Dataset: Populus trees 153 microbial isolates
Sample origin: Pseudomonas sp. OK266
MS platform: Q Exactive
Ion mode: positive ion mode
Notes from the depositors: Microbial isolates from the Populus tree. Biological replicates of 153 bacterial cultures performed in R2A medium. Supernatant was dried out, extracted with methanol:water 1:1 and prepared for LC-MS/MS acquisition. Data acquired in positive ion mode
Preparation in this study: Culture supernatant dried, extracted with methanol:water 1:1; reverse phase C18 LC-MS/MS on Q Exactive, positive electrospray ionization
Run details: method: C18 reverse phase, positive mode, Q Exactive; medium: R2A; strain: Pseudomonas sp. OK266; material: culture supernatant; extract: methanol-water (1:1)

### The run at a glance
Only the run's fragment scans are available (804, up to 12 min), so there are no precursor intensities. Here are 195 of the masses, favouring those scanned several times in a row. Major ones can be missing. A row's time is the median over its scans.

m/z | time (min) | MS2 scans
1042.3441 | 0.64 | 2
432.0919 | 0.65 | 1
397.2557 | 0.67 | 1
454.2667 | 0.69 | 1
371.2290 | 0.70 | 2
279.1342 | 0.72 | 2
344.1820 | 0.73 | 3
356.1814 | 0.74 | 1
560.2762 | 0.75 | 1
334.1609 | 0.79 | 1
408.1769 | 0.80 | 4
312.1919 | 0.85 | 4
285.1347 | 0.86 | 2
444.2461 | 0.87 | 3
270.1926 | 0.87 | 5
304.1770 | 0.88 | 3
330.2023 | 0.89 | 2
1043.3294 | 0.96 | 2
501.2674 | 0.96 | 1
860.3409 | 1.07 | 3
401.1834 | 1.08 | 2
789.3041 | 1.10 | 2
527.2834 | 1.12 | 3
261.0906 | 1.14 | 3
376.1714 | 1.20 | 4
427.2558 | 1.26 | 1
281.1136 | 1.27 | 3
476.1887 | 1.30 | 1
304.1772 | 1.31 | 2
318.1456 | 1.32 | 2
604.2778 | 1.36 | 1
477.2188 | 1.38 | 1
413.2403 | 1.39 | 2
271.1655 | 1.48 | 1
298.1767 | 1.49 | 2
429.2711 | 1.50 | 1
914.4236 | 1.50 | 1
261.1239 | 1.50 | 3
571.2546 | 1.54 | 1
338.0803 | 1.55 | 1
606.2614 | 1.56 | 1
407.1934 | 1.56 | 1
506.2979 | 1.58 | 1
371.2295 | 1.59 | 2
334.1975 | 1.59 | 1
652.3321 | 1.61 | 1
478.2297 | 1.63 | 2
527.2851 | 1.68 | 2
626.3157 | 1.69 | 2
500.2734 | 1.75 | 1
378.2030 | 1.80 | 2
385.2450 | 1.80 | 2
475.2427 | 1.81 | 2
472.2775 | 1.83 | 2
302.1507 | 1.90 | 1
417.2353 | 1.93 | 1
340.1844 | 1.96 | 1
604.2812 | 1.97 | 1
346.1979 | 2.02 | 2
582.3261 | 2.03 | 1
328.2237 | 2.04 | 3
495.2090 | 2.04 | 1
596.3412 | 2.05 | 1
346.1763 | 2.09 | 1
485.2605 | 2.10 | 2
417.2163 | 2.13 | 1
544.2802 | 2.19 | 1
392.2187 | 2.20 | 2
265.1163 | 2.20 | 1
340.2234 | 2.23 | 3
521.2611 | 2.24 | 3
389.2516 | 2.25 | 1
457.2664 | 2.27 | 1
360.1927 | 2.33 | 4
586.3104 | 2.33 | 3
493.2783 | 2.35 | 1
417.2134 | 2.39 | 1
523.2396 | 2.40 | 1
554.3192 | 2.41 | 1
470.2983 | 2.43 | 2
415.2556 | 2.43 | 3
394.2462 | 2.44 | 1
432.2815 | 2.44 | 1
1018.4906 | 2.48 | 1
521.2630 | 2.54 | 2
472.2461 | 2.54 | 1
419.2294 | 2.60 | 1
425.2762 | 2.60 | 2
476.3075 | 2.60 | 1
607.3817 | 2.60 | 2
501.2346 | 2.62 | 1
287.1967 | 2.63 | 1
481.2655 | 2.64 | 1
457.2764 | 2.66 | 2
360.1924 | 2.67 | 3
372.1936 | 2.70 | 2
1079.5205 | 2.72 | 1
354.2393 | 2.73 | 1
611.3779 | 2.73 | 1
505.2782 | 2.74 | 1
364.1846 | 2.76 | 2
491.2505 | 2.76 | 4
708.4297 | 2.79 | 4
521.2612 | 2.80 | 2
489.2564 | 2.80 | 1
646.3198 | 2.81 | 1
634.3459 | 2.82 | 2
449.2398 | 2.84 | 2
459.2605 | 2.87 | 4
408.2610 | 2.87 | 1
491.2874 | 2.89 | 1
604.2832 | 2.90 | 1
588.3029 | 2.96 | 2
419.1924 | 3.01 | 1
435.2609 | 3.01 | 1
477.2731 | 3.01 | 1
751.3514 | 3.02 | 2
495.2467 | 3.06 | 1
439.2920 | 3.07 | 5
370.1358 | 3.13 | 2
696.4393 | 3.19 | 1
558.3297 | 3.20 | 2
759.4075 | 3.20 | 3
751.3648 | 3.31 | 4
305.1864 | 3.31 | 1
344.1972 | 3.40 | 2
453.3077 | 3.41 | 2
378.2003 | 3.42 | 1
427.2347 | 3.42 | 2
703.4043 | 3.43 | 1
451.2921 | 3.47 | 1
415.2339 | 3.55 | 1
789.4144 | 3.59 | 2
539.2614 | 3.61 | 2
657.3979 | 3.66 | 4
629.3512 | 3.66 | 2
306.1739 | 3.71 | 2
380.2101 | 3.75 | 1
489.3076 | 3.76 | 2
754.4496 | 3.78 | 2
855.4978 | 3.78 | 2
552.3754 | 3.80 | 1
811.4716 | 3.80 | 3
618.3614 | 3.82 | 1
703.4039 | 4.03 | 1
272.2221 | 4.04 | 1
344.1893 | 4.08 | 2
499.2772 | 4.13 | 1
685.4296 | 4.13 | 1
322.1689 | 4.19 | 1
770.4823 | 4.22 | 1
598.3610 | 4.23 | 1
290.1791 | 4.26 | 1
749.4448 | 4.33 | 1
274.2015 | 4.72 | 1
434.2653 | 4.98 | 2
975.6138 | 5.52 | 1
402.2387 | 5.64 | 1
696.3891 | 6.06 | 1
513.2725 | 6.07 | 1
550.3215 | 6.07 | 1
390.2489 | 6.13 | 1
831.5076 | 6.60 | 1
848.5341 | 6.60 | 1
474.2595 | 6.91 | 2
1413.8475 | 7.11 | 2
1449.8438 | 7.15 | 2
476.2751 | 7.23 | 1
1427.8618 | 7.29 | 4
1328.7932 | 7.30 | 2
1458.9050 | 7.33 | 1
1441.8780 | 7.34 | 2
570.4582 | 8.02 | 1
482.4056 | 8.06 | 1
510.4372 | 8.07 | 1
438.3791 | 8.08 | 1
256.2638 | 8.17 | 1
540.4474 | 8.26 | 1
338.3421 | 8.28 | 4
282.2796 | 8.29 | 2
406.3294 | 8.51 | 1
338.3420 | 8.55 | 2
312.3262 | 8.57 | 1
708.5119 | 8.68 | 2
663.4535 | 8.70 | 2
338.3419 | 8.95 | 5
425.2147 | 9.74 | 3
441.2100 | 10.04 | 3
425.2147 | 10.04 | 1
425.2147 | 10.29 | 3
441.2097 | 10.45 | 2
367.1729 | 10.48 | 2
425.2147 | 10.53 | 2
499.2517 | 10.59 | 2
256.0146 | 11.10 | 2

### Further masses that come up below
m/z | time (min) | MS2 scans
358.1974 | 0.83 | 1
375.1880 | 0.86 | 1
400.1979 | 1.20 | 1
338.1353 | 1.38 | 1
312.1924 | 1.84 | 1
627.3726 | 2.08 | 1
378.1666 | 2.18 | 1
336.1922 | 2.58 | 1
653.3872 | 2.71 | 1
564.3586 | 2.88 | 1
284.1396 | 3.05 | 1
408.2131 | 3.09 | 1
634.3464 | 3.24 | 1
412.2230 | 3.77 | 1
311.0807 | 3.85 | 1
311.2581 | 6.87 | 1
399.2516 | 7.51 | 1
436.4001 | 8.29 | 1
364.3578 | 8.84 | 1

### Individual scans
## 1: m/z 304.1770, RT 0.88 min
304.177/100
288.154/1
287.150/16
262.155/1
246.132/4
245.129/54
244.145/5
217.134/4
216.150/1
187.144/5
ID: Tentatively N=C(N)NCCCC1NC(=O)C(Cc2ccccc2)NC1=O or a related isomer (C15H21N5O2, [M+H]+). Confidence 0.65. Class: Carboxylic acids and derivatives.
Fragment ions: m/z 187.144 C9H19N2O2+ (C6H3N3 lost) | m/z 217.134 C13H17N2O+ (C2H5N3O lost) | m/z 244.145 C14H18N3O+ (CH4N2O lost) | m/z 245.129 C14H17N2O2+ (CH5N3 lost) | m/z 287.150 C15H19N4O2+ (NH3 lost) | m/z 304.177 C15H22N5O2+ (precursor)

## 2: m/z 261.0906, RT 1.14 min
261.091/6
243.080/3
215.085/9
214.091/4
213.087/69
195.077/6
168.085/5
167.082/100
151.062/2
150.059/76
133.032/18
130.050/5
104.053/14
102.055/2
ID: [M+H]+, C10H16N2O4S, CSCCC(NC(=O)C1CCC(=O)N1)C(=O)O, PyroGlu-Met [level 2]. (Organic acids and derivatives / Carboxylic acids and derivatives).
Fragment ions: m/z 102.055 C4H8NO2+ (C6H9NO2S lost) | m/z 104.053 C4H10NS+ (C6H7NO4 lost) | m/z 130.050 C5H8NO3+ (C5H9NOS lost) | m/z 133.032 C5H9O2S+ (C5H8N2O2 lost) | m/z 150.059 C5H12NO2S+ (C5H5NO2 lost) | m/z 167.082 C8H11N2O2+ (C2H6O2S lost) | m/z 195.077 C9H11N2O3+ | m/z 213.087 C9H13N2O4+ (CH4S lost) | m/z 215.085 C9H15N2O2S+ (CH2O2 lost) | m/z 243.080 C10H15N2O3S+ (H2O lost) | m/z 261.091 C10H17N2O4S+ (precursor)

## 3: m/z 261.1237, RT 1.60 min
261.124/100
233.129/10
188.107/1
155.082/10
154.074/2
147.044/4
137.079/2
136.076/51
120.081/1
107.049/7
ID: Tentative: cyclo(tyrosyl-prolyl) (C14H16N2O3, [M+H]+), C(c1ccc(O)cc1)C1N=C(O)C2CCCN2C1=O, or a close isomer. Class: Organic acids and derivatives > Carboxylic acids and derivatives.
Fragment ions: m/z 107.049 C7H7O+ (C7H10N2O2 lost) | m/z 136.076 C8H10NO+ (C6H7NO2 lost) | m/z 147.044 C9H7O2+ (C5H10N2O lost) | m/z 155.082 C7H11N2O2+ (C7H6O lost) | m/z 188.107 C12H14NO+ (C2H3NO2 lost) | m/z 233.129 C13H17N2O2+ (CO lost) | m/z 261.124 C14H17N2O3+ (precursor)

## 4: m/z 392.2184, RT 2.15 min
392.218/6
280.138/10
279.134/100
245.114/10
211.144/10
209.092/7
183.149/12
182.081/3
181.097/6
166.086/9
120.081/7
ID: Tentatively Ile-Pro-Tyr, CCC(C)C(N)C(=O)N1CCCC1C(=O)NC(Cc1ccc(O)cc1)C(=O)O or a related isomer (C20H29N3O5, [M+H]+). Confidence 0.52. Class: Carboxylic acids and derivatives.
Candidates for C20H29N3O5 [M+H]+, with the chance of each: Ile-Pro-Tyr, CCC(C)C(N)C(=O)N1CCCC1C(=O)NC(Cc1ccc(O)cc1)C(=O)O 0.16 | Leu-Pro-Tyr, CC(C)CC(N)C(=O)N1CCCC1C(=O)NC(Cc1ccc(O)cc1)C(=O)O 0.11 | none of these 0.73
Fragment ions: m/z 166.086 C9H12NO2+ | m/z 181.097 C9H13N2O2+ | m/z 183.149 C10H19N2O+ | m/z 209.092 C10H13N2O3+ (C10H17NO2 lost) | m/z 211.144 C11H19N2O2+ (C9H11NO3 lost) | m/z 245.114 C10H17N2O5+ (C10H13N lost) | m/z 279.134 C14H19N2O4+ (C6H11NO lost) | m/z 392.218 C20H30N3O5+ (precursor)

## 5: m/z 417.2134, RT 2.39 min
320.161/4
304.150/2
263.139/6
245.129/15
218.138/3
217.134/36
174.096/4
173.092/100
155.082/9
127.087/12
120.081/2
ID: Tentatively O=C(O)CNC(=O)C1CCCN1C(=O)C(Cc1ccccc1)NC(=O)C1CCCN1 or a related isomer (C21H28N4O5, [M+H]+). Confidence 0.53.
Fragment ions: m/z 127.087 C6H11N2O+ | m/z 155.082 C7H11N2O2+ | m/z 173.092 C7H13N2O3+ | m/z 217.134 C13H17N2O+ | m/z 245.129 C14H17N2O2+ (C7H12N2O3 lost) | m/z 263.139 C14H19N2O3+ (C7H10N2O2 lost) | m/z 320.161 C16H22N3O4+ (C5H7NO lost)

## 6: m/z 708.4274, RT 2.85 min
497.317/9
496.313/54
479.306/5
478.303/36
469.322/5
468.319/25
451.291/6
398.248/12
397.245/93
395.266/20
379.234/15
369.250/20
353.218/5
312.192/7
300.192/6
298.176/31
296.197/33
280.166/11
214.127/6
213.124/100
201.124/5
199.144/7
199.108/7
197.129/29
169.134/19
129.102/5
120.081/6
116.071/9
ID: Likely CC(C)C(NC(=O)C(NC(=O)C1CCCN1C(=O)C(N)C(C)O)C(C)C)C(=O)NC(C(=O)N1CCCC1C(=O)N1CCCC1C(=O)O)C(C)C or a close isomer (C34H57N7O9, [M+H]+). Confidence 0.80. Class: Polypeptides.
Fragment ions: m/z 116.071 C5H10NO2+ | m/z 169.134 C9H17N2O+ | m/z 197.129 C10H17N2O2+ | m/z 199.108 C9H15N2O3+ | m/z 199.144 C10H19N2O2+ | m/z 201.124 C9H17N2O3+ | m/z 213.124 C10H17N2O3+ | m/z 280.166 C14H22N3O3+ | m/z 296.197 C15H26N3O3+ | m/z 298.176 C14H24N3O4+ | m/z 312.192 C15H26N3O4+ | m/z 496.313 C24H42N5O6+

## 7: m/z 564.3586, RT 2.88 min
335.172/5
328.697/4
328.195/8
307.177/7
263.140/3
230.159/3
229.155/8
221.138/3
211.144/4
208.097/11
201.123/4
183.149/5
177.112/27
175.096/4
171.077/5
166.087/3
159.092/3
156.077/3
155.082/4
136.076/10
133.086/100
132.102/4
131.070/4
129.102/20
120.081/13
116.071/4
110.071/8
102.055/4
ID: Likely dodecaethylene glycol, OCCOCCOCCOCCOCCOCCOCCOCCOCCOCCOCCOCCO (C24H50O13, [M+NH4]+). Confidence 0.80. Class: Organooxygen compounds.
Candidates for C24H50O13 [M+NH4]+, with the chance of each: dodecaethylene glycol, OCCOCCOCCOCCOCCOCCOCCOCCOCCOCCOCCOCCO 0.80 | OCCOCCOCCOCCOCCOCCCCOCCOCCOCCOCCOCCOO 0.03 | none of these 0.17
Fragment ions: m/z 133.086 C6H13O3+ | m/z 175.096 C8H15O4+ | m/z 177.112 C8H17O4+ | m/z 208.097 C11H14NO3+

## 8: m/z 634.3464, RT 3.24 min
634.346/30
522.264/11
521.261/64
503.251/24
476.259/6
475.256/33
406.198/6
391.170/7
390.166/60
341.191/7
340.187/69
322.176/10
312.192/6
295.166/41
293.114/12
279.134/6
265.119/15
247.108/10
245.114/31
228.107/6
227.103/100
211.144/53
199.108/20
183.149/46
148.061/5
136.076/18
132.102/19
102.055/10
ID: Tentatively CCC(C)C(NC(=O)C(Cc1ccc(O)cc1)NC(=O)C(CC(C)C)NC(=O)C1CCCN1C(=O)C(N)CCC(=O)O)C(=O)O or a related isomer (C31H47N5O9, [M+H]+). Confidence 0.51. Class: Polypeptides.
Fragment ions: m/z 102.055 C4H8NO2+ | m/z 132.102 C6H14NO2+ | m/z 136.076 C8H10NO+ | m/z 148.061 C5H10NO4+ | m/z 183.149 C10H19N2O+ | m/z 199.108 C9H15N2O3+ | m/z 211.144 C11H19N2O2+ | m/z 227.103 C10H15N2O4+ | m/z 245.114 C10H17N2O5+ | m/z 247.108 C13H15N2O3+ | m/z 265.119 C13H17N2O4+ | m/z 279.134 C14H19N2O4+ | m/z 293.114 C14H17N2O5+ | m/z 295.166 C15H23N2O4+ | m/z 312.192 C15H26N3O4+ | m/z 322.176 C16H24N3O4+ | m/z 340.187 C16H26N3O5+ | m/z 390.166 C19H24N3O6+ | m/z 406.198 C20H28N3O6+ | m/z 475.256 C24H35N4O6+ (C7H13NO3 lost) | m/z 503.251 C25H35N4O7+ (C6H13NO2 lost) | m/z 521.261 C25H37N4O8+ (C6H11NO lost) | m/z 634.346 C31H48N5O9+ (precursor)

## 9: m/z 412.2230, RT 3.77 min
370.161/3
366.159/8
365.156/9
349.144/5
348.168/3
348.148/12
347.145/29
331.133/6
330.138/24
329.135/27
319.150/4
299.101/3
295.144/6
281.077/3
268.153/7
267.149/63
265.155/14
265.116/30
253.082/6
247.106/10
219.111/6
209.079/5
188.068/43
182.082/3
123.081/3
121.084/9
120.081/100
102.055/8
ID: Tentatively Phe-Phe-Val, CC(C)C(NC(=O)C(Cc1ccccc1)NC(=O)C(N)Cc1ccccc1)C(=O)O or a related isomer (C23H29N3O4, [M+H]+). Confidence 0.67. Class: Carboxylic acids and derivatives.
Fragment ions: m/z 102.055 C4H8NO2+ | m/z 265.155 C14H21N2O3+ (C9H9NO lost) | m/z 267.149 C17H19N2O+ (C6H11NO3 lost) | m/z 295.144 C18H19N2O2+ (C5H11NO2 lost) | m/z 330.138 C21H18N2O2+•

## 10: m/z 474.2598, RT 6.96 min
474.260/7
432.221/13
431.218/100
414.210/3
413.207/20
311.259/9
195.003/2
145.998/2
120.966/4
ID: A weak lead: LPE 16:1, C21H42NO7P, [M+Na]+. Confidence 0.52.
Fragment ions: m/z 311.259 C19H35O3+ (C2H7NNaO4P lost) | m/z 413.207 C19H35NaO6P+ (C2H7NO lost) | m/z 431.218 C19H37NaO7P+ (C2H5N lost) | m/z 474.260 C21H42NNaO7P+ (precursor)

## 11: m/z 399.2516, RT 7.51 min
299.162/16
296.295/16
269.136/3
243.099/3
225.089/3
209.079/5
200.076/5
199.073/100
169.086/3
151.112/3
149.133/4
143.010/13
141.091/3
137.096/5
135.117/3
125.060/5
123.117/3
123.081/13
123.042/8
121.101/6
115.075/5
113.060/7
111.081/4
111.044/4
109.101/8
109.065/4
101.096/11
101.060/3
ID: Likely Tri(butoxyethyl)phosphate, CCCCOCCOP(=O)(OCCOCCCC)OCCOCCCC (C18H39O7P, [M+H]+). Confidence 0.89. Class: Organic phosphoric acids and derivatives.
Candidates for C18H39O7P [M+H]+, with the chance of each: Tri(butoxyethyl)phosphate, CCCCOCCOP(=O)(OCCOCCCC)OCCOCCCC 0.89 | none of these 0.11
Fragment ions: m/z 101.096 C6H13O+ | m/z 109.065 C7H9O+ | m/z 109.101 C8H13+ | m/z 113.060 C6H9O2+ | m/z 115.075 C6H11O2+ | m/z 121.101 C9H13+ | m/z 123.081 C8H11O+ | m/z 125.060 C7H9O2+ | m/z 137.096 C9H13O+ | m/z 143.010 C2H8O5P+ | m/z 199.073 C6H16O5P+ | m/z 299.162 C12H28O6P+ (C6H12O lost)

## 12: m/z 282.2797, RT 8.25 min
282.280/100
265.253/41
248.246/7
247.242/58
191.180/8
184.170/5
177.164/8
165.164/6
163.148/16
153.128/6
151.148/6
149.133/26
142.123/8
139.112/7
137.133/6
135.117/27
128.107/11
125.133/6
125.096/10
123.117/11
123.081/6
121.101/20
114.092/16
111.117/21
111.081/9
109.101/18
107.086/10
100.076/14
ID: A weak lead: FA 18:1 amide, C18H35NO, [M+H]+. Confidence 0.52.
Fragment ions: m/z 100.076 C5H10NO+ (C13H26 lost) | m/z 107.086 C8H11+ | m/z 109.101 C8H13+ (C10H23NO lost) | m/z 111.081 C7H11O+ (C11H25N lost) | m/z 111.117 C8H15+ (C10H21NO lost) | m/z 114.092 C6H12NO+ (C12H24 lost) | m/z 121.101 C9H13+ | m/z 123.081 C8H11O+ | m/z 123.117 C9H15+ (C9H21NO lost) | m/z 125.096 C8H13O+ (C10H23N lost) | m/z 125.133 C9H17+ (C9H19NO lost) | m/z 128.107 C7H14NO+ (C11H22 lost) | m/z 135.117 C10H15+ | m/z 137.133 C10H17+ (C8H19NO lost) | m/z 139.112 C9H15O+ (C9H21N lost) | m/z 142.123 C8H16NO+ (C10H20 lost) | m/z 149.133 C11H17+ | m/z 151.148 C11H19+ (C7H17NO lost) | m/z 153.128 C10H17O+ (C8H19N lost) | m/z 165.164 C12H21+ (C6H15NO lost) | m/z 184.170 C11H22NO+ (C7H14 lost) | m/z 247.242 C18H31+ (H2O + NH3 lost) | m/z 265.253 C18H33O+ (NH3 lost) | m/z 282.280 C18H36NO+ (precursor)

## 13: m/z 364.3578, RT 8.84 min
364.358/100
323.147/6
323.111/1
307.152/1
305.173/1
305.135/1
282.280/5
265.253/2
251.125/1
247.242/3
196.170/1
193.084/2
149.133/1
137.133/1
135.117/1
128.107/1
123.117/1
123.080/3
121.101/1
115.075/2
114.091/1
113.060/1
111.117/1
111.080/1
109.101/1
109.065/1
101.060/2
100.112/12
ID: A weak lead: FA 18:1 amide of cyclohexylamine, C24H45NO, [M+H]+. Confidence 0.51.
Fragment ions: m/z 100.112 C6H14N+ | m/z 109.065 C7H9O+ | m/z 109.101 C8H13+ | m/z 111.080 C7H11O+ | m/z 111.117 C8H15+ | m/z 114.091 C6H12NO+ | m/z 121.101 C9H13+ | m/z 123.080 C8H11O+ | m/z 123.117 C9H15+ | m/z 128.107 C7H14NO+ | m/z 135.117 C10H15+ | m/z 137.133 C10H17+ | m/z 149.133 C11H17+ | m/z 196.170 C12H22NO+ (C12H24 lost) | m/z 247.242 C18H31+ (C6H15NO lost) | m/z 265.253 C18H33O+ (C6H13N lost) | m/z 282.280 C18H36NO+ (C6H10 lost) | m/z 364.358 C24H46NO+ (precursor)

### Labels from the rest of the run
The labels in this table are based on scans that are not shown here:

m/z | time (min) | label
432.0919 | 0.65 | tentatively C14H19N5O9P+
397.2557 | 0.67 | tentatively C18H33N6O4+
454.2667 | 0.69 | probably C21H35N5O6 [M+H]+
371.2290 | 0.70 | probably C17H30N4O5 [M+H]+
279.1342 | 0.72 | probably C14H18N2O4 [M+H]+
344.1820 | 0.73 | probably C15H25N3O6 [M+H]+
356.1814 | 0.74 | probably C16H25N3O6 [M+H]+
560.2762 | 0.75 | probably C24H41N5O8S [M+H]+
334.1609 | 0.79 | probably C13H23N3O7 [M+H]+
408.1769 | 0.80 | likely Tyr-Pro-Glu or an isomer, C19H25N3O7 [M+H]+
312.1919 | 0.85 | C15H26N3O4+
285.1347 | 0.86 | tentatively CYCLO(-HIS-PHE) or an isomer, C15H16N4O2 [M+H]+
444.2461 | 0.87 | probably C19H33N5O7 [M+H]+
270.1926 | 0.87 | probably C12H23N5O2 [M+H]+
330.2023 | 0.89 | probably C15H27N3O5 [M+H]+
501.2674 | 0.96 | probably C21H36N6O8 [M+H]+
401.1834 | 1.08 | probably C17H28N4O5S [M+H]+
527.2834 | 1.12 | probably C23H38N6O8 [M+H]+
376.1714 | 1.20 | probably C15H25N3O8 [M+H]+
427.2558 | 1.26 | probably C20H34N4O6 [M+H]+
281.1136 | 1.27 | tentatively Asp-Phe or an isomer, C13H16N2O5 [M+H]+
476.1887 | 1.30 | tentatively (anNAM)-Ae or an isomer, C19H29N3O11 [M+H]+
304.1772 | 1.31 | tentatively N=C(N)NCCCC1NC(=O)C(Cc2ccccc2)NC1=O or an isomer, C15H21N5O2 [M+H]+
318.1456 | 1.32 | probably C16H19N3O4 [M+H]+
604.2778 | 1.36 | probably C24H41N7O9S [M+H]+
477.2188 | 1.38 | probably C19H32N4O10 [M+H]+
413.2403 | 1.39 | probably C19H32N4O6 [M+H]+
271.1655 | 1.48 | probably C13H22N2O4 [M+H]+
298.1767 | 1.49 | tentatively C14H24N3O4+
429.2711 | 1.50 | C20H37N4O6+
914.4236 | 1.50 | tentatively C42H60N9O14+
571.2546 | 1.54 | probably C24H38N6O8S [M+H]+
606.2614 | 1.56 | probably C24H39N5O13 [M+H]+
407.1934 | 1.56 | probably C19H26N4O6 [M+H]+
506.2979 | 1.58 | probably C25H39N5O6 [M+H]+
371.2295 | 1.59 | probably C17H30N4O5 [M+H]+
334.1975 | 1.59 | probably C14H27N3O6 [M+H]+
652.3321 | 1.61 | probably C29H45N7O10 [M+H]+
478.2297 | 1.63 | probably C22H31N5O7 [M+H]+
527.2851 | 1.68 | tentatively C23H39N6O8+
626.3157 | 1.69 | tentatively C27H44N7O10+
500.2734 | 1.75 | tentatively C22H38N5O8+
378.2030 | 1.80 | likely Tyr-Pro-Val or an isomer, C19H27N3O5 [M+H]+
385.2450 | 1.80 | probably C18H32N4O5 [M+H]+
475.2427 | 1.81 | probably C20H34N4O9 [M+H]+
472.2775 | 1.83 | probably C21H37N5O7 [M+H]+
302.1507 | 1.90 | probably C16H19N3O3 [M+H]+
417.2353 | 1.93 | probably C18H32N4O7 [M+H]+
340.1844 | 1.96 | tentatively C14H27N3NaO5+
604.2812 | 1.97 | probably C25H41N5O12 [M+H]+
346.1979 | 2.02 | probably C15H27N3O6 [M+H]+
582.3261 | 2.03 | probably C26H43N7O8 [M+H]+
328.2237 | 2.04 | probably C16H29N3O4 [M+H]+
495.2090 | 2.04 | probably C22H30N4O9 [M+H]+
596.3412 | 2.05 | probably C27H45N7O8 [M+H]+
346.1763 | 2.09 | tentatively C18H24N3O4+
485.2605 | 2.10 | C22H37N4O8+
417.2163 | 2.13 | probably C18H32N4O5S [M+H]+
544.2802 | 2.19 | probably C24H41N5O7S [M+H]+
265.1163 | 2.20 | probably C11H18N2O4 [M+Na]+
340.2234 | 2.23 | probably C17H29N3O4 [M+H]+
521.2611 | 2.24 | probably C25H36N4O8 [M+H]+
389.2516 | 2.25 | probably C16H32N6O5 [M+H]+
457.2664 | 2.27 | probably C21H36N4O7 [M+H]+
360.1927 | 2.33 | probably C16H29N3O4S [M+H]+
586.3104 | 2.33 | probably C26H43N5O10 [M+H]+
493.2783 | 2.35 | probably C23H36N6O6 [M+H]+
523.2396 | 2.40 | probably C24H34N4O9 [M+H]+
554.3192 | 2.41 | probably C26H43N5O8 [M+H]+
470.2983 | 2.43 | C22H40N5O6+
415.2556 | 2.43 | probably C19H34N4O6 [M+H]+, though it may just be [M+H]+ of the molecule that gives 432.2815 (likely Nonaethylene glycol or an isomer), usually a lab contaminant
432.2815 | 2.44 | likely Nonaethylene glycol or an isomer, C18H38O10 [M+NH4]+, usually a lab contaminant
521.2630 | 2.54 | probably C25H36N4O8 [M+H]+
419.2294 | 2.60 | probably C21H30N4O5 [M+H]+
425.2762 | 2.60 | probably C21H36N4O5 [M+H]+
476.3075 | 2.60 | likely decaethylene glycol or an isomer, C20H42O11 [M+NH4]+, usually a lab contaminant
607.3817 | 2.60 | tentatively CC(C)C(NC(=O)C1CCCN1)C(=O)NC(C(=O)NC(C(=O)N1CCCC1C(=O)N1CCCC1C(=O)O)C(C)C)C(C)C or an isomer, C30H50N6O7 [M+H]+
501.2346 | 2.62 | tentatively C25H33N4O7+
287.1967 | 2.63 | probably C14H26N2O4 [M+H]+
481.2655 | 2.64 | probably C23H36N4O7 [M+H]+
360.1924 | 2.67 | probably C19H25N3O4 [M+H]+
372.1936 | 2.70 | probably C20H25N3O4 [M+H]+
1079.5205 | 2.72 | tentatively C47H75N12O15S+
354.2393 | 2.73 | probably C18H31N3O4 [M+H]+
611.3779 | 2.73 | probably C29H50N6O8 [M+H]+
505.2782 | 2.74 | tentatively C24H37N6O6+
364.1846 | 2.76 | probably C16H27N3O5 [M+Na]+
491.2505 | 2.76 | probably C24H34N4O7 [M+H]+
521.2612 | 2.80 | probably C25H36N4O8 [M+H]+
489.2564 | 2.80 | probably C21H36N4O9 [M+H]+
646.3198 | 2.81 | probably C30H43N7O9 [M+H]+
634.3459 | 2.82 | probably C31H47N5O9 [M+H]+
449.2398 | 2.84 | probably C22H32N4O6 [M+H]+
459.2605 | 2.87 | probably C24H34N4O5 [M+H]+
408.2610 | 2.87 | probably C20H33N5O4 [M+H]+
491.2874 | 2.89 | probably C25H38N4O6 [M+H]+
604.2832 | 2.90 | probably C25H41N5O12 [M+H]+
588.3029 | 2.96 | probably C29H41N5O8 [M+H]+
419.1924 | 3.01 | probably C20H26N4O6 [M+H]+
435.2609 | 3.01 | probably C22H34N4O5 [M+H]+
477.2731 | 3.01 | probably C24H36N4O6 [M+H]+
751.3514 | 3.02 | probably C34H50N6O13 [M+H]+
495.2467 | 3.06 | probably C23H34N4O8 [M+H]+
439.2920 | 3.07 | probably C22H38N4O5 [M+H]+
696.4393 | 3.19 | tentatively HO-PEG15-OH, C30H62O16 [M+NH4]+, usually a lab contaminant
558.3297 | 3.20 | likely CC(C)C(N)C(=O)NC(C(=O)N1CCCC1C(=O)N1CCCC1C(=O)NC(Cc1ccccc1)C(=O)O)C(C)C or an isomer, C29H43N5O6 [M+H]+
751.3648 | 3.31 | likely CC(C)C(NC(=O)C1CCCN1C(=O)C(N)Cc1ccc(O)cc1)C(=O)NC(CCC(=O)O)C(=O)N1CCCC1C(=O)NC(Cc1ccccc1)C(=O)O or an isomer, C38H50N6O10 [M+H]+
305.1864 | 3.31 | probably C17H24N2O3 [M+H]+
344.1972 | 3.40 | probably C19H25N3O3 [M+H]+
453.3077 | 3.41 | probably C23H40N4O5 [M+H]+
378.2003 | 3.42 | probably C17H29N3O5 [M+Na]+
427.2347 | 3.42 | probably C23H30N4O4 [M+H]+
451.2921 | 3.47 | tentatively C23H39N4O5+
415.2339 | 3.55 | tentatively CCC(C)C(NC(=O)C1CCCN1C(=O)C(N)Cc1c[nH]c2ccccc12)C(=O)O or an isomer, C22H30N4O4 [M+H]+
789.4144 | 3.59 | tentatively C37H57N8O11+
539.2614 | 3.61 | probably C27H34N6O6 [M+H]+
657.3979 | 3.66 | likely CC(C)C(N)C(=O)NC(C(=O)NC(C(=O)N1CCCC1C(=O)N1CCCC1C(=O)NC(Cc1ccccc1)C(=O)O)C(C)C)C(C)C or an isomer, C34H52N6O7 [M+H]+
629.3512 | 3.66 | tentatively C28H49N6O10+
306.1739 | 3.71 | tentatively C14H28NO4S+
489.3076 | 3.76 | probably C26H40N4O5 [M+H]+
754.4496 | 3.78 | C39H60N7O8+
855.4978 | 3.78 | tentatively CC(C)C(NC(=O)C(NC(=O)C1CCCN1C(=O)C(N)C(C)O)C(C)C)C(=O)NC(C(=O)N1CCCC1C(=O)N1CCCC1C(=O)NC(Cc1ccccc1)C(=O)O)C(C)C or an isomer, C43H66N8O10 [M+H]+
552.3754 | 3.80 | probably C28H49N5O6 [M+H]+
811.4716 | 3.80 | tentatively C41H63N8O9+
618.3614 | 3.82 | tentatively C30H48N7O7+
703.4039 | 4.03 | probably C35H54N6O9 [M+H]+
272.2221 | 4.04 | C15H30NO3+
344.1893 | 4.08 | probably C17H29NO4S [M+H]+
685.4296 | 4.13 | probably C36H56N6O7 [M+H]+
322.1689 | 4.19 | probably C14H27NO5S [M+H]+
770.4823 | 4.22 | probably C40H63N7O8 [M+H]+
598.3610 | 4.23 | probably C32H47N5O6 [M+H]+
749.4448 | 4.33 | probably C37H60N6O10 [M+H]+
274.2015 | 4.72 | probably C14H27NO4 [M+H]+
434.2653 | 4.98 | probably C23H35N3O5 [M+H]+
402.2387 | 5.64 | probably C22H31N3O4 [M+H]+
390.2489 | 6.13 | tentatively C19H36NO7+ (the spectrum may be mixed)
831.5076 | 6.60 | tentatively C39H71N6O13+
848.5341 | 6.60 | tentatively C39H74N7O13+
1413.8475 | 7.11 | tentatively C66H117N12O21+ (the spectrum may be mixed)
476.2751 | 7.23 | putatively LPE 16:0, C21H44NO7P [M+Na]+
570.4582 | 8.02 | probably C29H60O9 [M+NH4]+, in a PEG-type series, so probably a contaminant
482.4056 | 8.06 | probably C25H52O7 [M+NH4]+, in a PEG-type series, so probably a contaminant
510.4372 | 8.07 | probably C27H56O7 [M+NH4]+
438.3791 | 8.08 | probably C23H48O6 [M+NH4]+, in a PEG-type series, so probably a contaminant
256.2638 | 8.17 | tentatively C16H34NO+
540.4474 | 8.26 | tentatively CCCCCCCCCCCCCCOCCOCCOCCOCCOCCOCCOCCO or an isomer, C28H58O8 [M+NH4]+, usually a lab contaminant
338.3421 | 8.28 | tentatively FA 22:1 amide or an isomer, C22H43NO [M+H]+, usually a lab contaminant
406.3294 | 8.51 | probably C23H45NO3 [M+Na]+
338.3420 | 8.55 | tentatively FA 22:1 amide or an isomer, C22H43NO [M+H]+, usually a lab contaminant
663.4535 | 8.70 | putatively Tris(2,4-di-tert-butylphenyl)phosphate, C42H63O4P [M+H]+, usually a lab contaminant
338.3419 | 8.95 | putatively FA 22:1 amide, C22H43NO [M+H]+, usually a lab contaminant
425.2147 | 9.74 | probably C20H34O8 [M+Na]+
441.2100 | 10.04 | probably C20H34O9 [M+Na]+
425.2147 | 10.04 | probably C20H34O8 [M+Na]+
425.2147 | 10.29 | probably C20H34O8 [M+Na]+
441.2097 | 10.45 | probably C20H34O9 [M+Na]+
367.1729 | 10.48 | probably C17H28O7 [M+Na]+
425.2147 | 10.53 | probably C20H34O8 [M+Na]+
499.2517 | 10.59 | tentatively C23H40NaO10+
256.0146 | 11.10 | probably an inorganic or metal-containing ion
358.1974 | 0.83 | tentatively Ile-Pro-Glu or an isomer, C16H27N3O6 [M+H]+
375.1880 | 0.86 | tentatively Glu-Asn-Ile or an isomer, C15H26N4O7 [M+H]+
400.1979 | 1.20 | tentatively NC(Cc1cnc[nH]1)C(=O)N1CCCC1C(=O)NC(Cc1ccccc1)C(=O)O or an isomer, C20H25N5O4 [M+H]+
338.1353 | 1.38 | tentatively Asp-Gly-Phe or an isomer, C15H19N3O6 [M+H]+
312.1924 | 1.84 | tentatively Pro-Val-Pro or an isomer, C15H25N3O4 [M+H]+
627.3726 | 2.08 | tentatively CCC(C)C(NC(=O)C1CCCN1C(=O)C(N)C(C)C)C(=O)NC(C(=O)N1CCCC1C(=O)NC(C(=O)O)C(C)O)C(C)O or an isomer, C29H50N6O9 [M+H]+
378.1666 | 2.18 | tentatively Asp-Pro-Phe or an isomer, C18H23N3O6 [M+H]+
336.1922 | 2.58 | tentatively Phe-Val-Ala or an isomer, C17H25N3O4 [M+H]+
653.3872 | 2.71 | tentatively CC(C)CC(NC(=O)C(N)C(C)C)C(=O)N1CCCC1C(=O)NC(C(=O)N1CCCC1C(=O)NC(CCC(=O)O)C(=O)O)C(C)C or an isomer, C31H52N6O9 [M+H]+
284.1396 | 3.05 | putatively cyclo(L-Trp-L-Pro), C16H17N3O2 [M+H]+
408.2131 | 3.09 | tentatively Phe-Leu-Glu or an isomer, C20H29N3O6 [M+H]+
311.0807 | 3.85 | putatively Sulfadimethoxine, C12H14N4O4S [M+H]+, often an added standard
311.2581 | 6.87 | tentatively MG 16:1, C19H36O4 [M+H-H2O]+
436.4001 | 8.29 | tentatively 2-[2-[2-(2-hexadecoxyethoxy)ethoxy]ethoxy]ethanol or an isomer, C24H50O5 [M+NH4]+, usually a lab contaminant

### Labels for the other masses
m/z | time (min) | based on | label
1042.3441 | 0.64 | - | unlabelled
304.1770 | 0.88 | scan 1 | tentatively N=C(N)NCCCC1NC(=O)C(Cc2ccccc2)NC1=O or an isomer, C15H21N5O2 [M+H]+
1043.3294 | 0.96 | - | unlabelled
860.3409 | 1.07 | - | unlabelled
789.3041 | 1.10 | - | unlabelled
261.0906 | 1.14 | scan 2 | putatively PyroGlu-Met, C10H16N2O4S [M+H]+
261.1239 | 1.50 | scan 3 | tentatively cyclo(tyrosyl-prolyl) or an isomer, C14H16N2O3 [M+H]+
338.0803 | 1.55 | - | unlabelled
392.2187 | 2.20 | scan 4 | tentatively Ile-Pro-Tyr or an isomer, C20H29N3O5 [M+H]+
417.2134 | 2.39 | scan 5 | tentatively O=C(O)CNC(=O)C1CCCN1C(=O)C(Cc1ccccc1)NC(=O)C1CCCN1 or an isomer, C21H28N4O5 [M+H]+
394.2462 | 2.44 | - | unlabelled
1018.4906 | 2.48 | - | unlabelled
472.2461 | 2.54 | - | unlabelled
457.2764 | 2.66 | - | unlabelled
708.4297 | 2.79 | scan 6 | likely CC(C)C(NC(=O)C(NC(=O)C1CCCN1C(=O)C(N)C(C)O)C(C)C)C(=O)NC(C(=O)N1CCCC1C(=O)N1CCCC1C(=O)O)C(C)C or an isomer, C34H57N7O9 [M+H]+
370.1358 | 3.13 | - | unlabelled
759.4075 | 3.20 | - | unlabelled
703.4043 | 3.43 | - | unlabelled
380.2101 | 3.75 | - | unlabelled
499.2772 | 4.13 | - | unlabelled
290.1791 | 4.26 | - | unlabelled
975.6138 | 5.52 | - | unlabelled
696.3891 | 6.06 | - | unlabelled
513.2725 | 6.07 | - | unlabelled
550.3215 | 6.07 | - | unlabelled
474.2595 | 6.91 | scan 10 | tentatively LPE 16:1, C21H42NO7P [M+Na]+
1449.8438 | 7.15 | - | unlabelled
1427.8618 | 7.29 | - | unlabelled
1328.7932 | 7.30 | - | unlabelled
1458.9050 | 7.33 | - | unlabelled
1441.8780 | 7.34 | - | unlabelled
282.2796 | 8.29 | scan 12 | tentatively FA 18:1 amide, C18H35NO [M+H]+, usually a lab contaminant
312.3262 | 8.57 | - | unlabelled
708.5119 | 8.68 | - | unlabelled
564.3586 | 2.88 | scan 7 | likely dodecaethylene glycol, C24H50O13 [M+NH4]+, usually a lab contaminant
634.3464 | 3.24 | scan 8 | tentatively CCC(C)C(NC(=O)C(Cc1ccc(O)cc1)NC(=O)C(CC(C)C)NC(=O)C1CCCN1C(=O)C(N)CCC(=O)O)C(=O)O or an isomer, C31H47N5O9 [M+H]+
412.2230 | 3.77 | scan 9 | tentatively Phe-Phe-Val or an isomer, C23H29N3O4 [M+H]+
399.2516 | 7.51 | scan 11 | likely Tri(butoxyethyl)phosphate, C18H39O7P [M+H]+, usually a lab contaminant
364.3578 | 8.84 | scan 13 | tentatively FA 18:1 amide of cyclohexylamine, C24H45NO [M+H]+, usually a lab contaminant

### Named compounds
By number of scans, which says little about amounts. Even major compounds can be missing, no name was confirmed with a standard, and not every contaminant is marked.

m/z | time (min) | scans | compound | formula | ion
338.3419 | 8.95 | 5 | putatively FA 22:1 amide, usually a lab contaminant | C22H43NO | [M+H]+
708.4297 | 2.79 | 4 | likely CC(C)C(NC(=O)C(NC(=O)C1CCCN1C(=O)C(N)C(C)O)C(C)C)C(=O)NC(C(=O)N1CCCC1C(=O)N1CCCC1C(=O)O)C(C)C or an isomer | C34H57N7O9 | [M+H]+
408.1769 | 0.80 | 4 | likely Tyr-Pro-Glu or an isomer | C19H25N3O7 | [M+H]+
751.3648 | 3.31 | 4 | likely CC(C)C(NC(=O)C1CCCN1C(=O)C(N)Cc1ccc(O)cc1)C(=O)NC(CCC(=O)O)C(=O)N1CCCC1C(=O)NC(Cc1ccccc1)C(=O)O or an isomer | C38H50N6O10 | [M+H]+
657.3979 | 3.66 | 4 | likely CC(C)C(N)C(=O)NC(C(=O)NC(C(=O)N1CCCC1C(=O)N1CCCC1C(=O)NC(Cc1ccccc1)C(=O)O)C(C)C)C(C)C or an isomer | C34H52N6O7 | [M+H]+
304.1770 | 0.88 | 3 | tentatively N=C(N)NCCCC1NC(=O)C(Cc2ccccc2)NC1=O or an isomer | C15H21N5O2 | [M+H]+
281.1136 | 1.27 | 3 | tentatively Asp-Phe or an isomer | C13H16N2O5 | [M+H]+
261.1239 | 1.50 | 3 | tentatively cyclo(tyrosyl-prolyl) or an isomer | C14H16N2O3 | [M+H]+
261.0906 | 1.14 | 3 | putatively PyroGlu-Met | C10H16N2O4S | [M+H]+
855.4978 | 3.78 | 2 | tentatively CC(C)C(NC(=O)C(NC(=O)C1CCCN1C(=O)C(N)C(C)O)C(C)C)C(=O)NC(C(=O)N1CCCC1C(=O)N1CCCC1C(=O)NC(Cc1ccccc1)C(=O)O)C(C)C or an isomer | C43H66N8O10 | [M+H]+
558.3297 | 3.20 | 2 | likely CC(C)C(N)C(=O)NC(C(=O)N1CCCC1C(=O)N1CCCC1C(=O)NC(Cc1ccccc1)C(=O)O)C(C)C or an isomer | C29H43N5O6 | [M+H]+
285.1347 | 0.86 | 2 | tentatively CYCLO(-HIS-PHE) or an isomer | C15H16N4O2 | [M+H]+
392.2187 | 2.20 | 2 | tentatively Ile-Pro-Tyr or an isomer | C20H29N3O5 | [M+H]+
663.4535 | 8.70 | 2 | putatively Tris(2,4-di-tert-butylphenyl)phosphate, usually a lab contaminant | C42H63O4P | [M+H]+
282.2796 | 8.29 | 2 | tentatively FA 18:1 amide, usually a lab contaminant | C18H35NO | [M+H]+
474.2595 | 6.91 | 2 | tentatively LPE 16:1 | C21H42NO7P | [M+Na]+
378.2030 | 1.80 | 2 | likely Tyr-Pro-Val or an isomer | C19H27N3O5 | [M+H]+
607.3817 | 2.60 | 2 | tentatively CC(C)C(NC(=O)C1CCCN1)C(=O)NC(C(=O)NC(C(=O)N1CCCC1C(=O)N1CCCC1C(=O)O)C(C)C)C(C)C or an isomer | C30H50N6O7 | [M+H]+
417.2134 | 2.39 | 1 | tentatively O=C(O)CNC(=O)C1CCCN1C(=O)C(Cc1ccccc1)NC(=O)C1CCCN1 or an isomer | C21H28N4O5 | [M+H]+
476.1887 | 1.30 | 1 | tentatively (anNAM)-Ae or an isomer | C19H29N3O11 | [M+H]+
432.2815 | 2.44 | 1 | likely Nonaethylene glycol or an isomer, usually a lab contaminant | C18H38O10 | [M+NH4]+
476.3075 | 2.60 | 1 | likely decaethylene glycol or an isomer, usually a lab contaminant | C20H42O11 | [M+NH4]+
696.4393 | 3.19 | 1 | tentatively HO-PEG15-OH, usually a lab contaminant | C30H62O16 | [M+NH4]+
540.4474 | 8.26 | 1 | tentatively CCCCCCCCCCCCCCOCCOCCOCCOCCOCCOCCOCCO or an isomer, usually a lab contaminant | C28H58O8 | [M+NH4]+
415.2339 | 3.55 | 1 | tentatively CCC(C)C(NC(=O)C1CCCN1C(=O)C(N)Cc1c[nH]c2ccccc12)C(=O)O or an isomer | C22H30N4O4 | [M+H]+
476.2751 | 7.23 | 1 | putatively LPE 16:0 | C21H44NO7P | [M+Na]+
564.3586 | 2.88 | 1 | likely dodecaethylene glycol, usually a lab contaminant | C24H50O13 | [M+NH4]+
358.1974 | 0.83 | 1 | tentatively Ile-Pro-Glu or an isomer | C16H27N3O6 | [M+H]+
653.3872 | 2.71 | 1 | tentatively CC(C)CC(NC(=O)C(N)C(C)C)C(=O)N1CCCC1C(=O)NC(C(=O)N1CCCC1C(=O)NC(CCC(=O)O)C(=O)O)C(C)C or an isomer | C31H52N6O9 | [M+H]+
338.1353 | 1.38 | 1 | tentatively Asp-Gly-Phe or an isomer | C15H19N3O6 | [M+H]+
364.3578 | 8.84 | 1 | tentatively FA 18:1 amide of cyclohexylamine, usually a lab contaminant | C24H45NO | [M+H]+
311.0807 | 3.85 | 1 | putatively Sulfadimethoxine, often an added standard | C12H14N4O4S | [M+H]+
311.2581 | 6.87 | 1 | tentatively MG 16:1 | C19H36O4 | [M+H-H2O]+
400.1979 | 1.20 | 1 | tentatively NC(Cc1cnc[nH]1)C(=O)N1CCCC1C(=O)NC(Cc1ccccc1)C(=O)O or an isomer | C20H25N5O4 | [M+H]+
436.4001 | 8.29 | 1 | tentatively 2-[2-[2-(2-hexadecoxyethoxy)ethoxy]ethoxy]ethanol or an isomer, usually a lab contaminant | C24H50O5 | [M+NH4]+
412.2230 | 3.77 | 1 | tentatively Phe-Phe-Val or an isomer | C23H29N3O4 | [M+H]+
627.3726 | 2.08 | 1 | tentatively CCC(C)C(NC(=O)C1CCCN1C(=O)C(N)C(C)C)C(=O)NC(C(=O)N1CCCC1C(=O)NC(C(=O)O)C(C)O)C(C)O or an isomer | C29H50N6O9 | [M+H]+
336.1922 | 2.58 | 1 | tentatively Phe-Val-Ala or an isomer | C17H25N3O4 | [M+H]+
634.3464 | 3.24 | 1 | tentatively CCC(C)C(NC(=O)C(Cc1ccc(O)cc1)NC(=O)C(CC(C)C)NC(=O)C1CCCN1C(=O)C(N)CCC(=O)O)C(=O)O or an isomer | C31H47N5O9 | [M+H]+
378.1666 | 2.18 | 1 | tentatively Asp-Pro-Phe or an isomer | C18H23N3O6 | [M+H]+
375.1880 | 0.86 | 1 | tentatively Glu-Asn-Ile or an isomer | C15H26N4O7 | [M+H]+
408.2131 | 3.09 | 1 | tentatively Phe-Leu-Glu or an isomer | C20H29N3O6 | [M+H]+
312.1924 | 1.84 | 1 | tentatively Pro-Val-Pro or an isomer | C15H25N3O4 | [M+H]+
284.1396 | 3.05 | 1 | putatively cyclo(L-Trp-L-Pro) | C16H17N3O2 | [M+H]+
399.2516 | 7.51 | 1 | likely Tri(butoxyethyl)phosphate, usually a lab contaminant | C18H39O7P | [M+H]+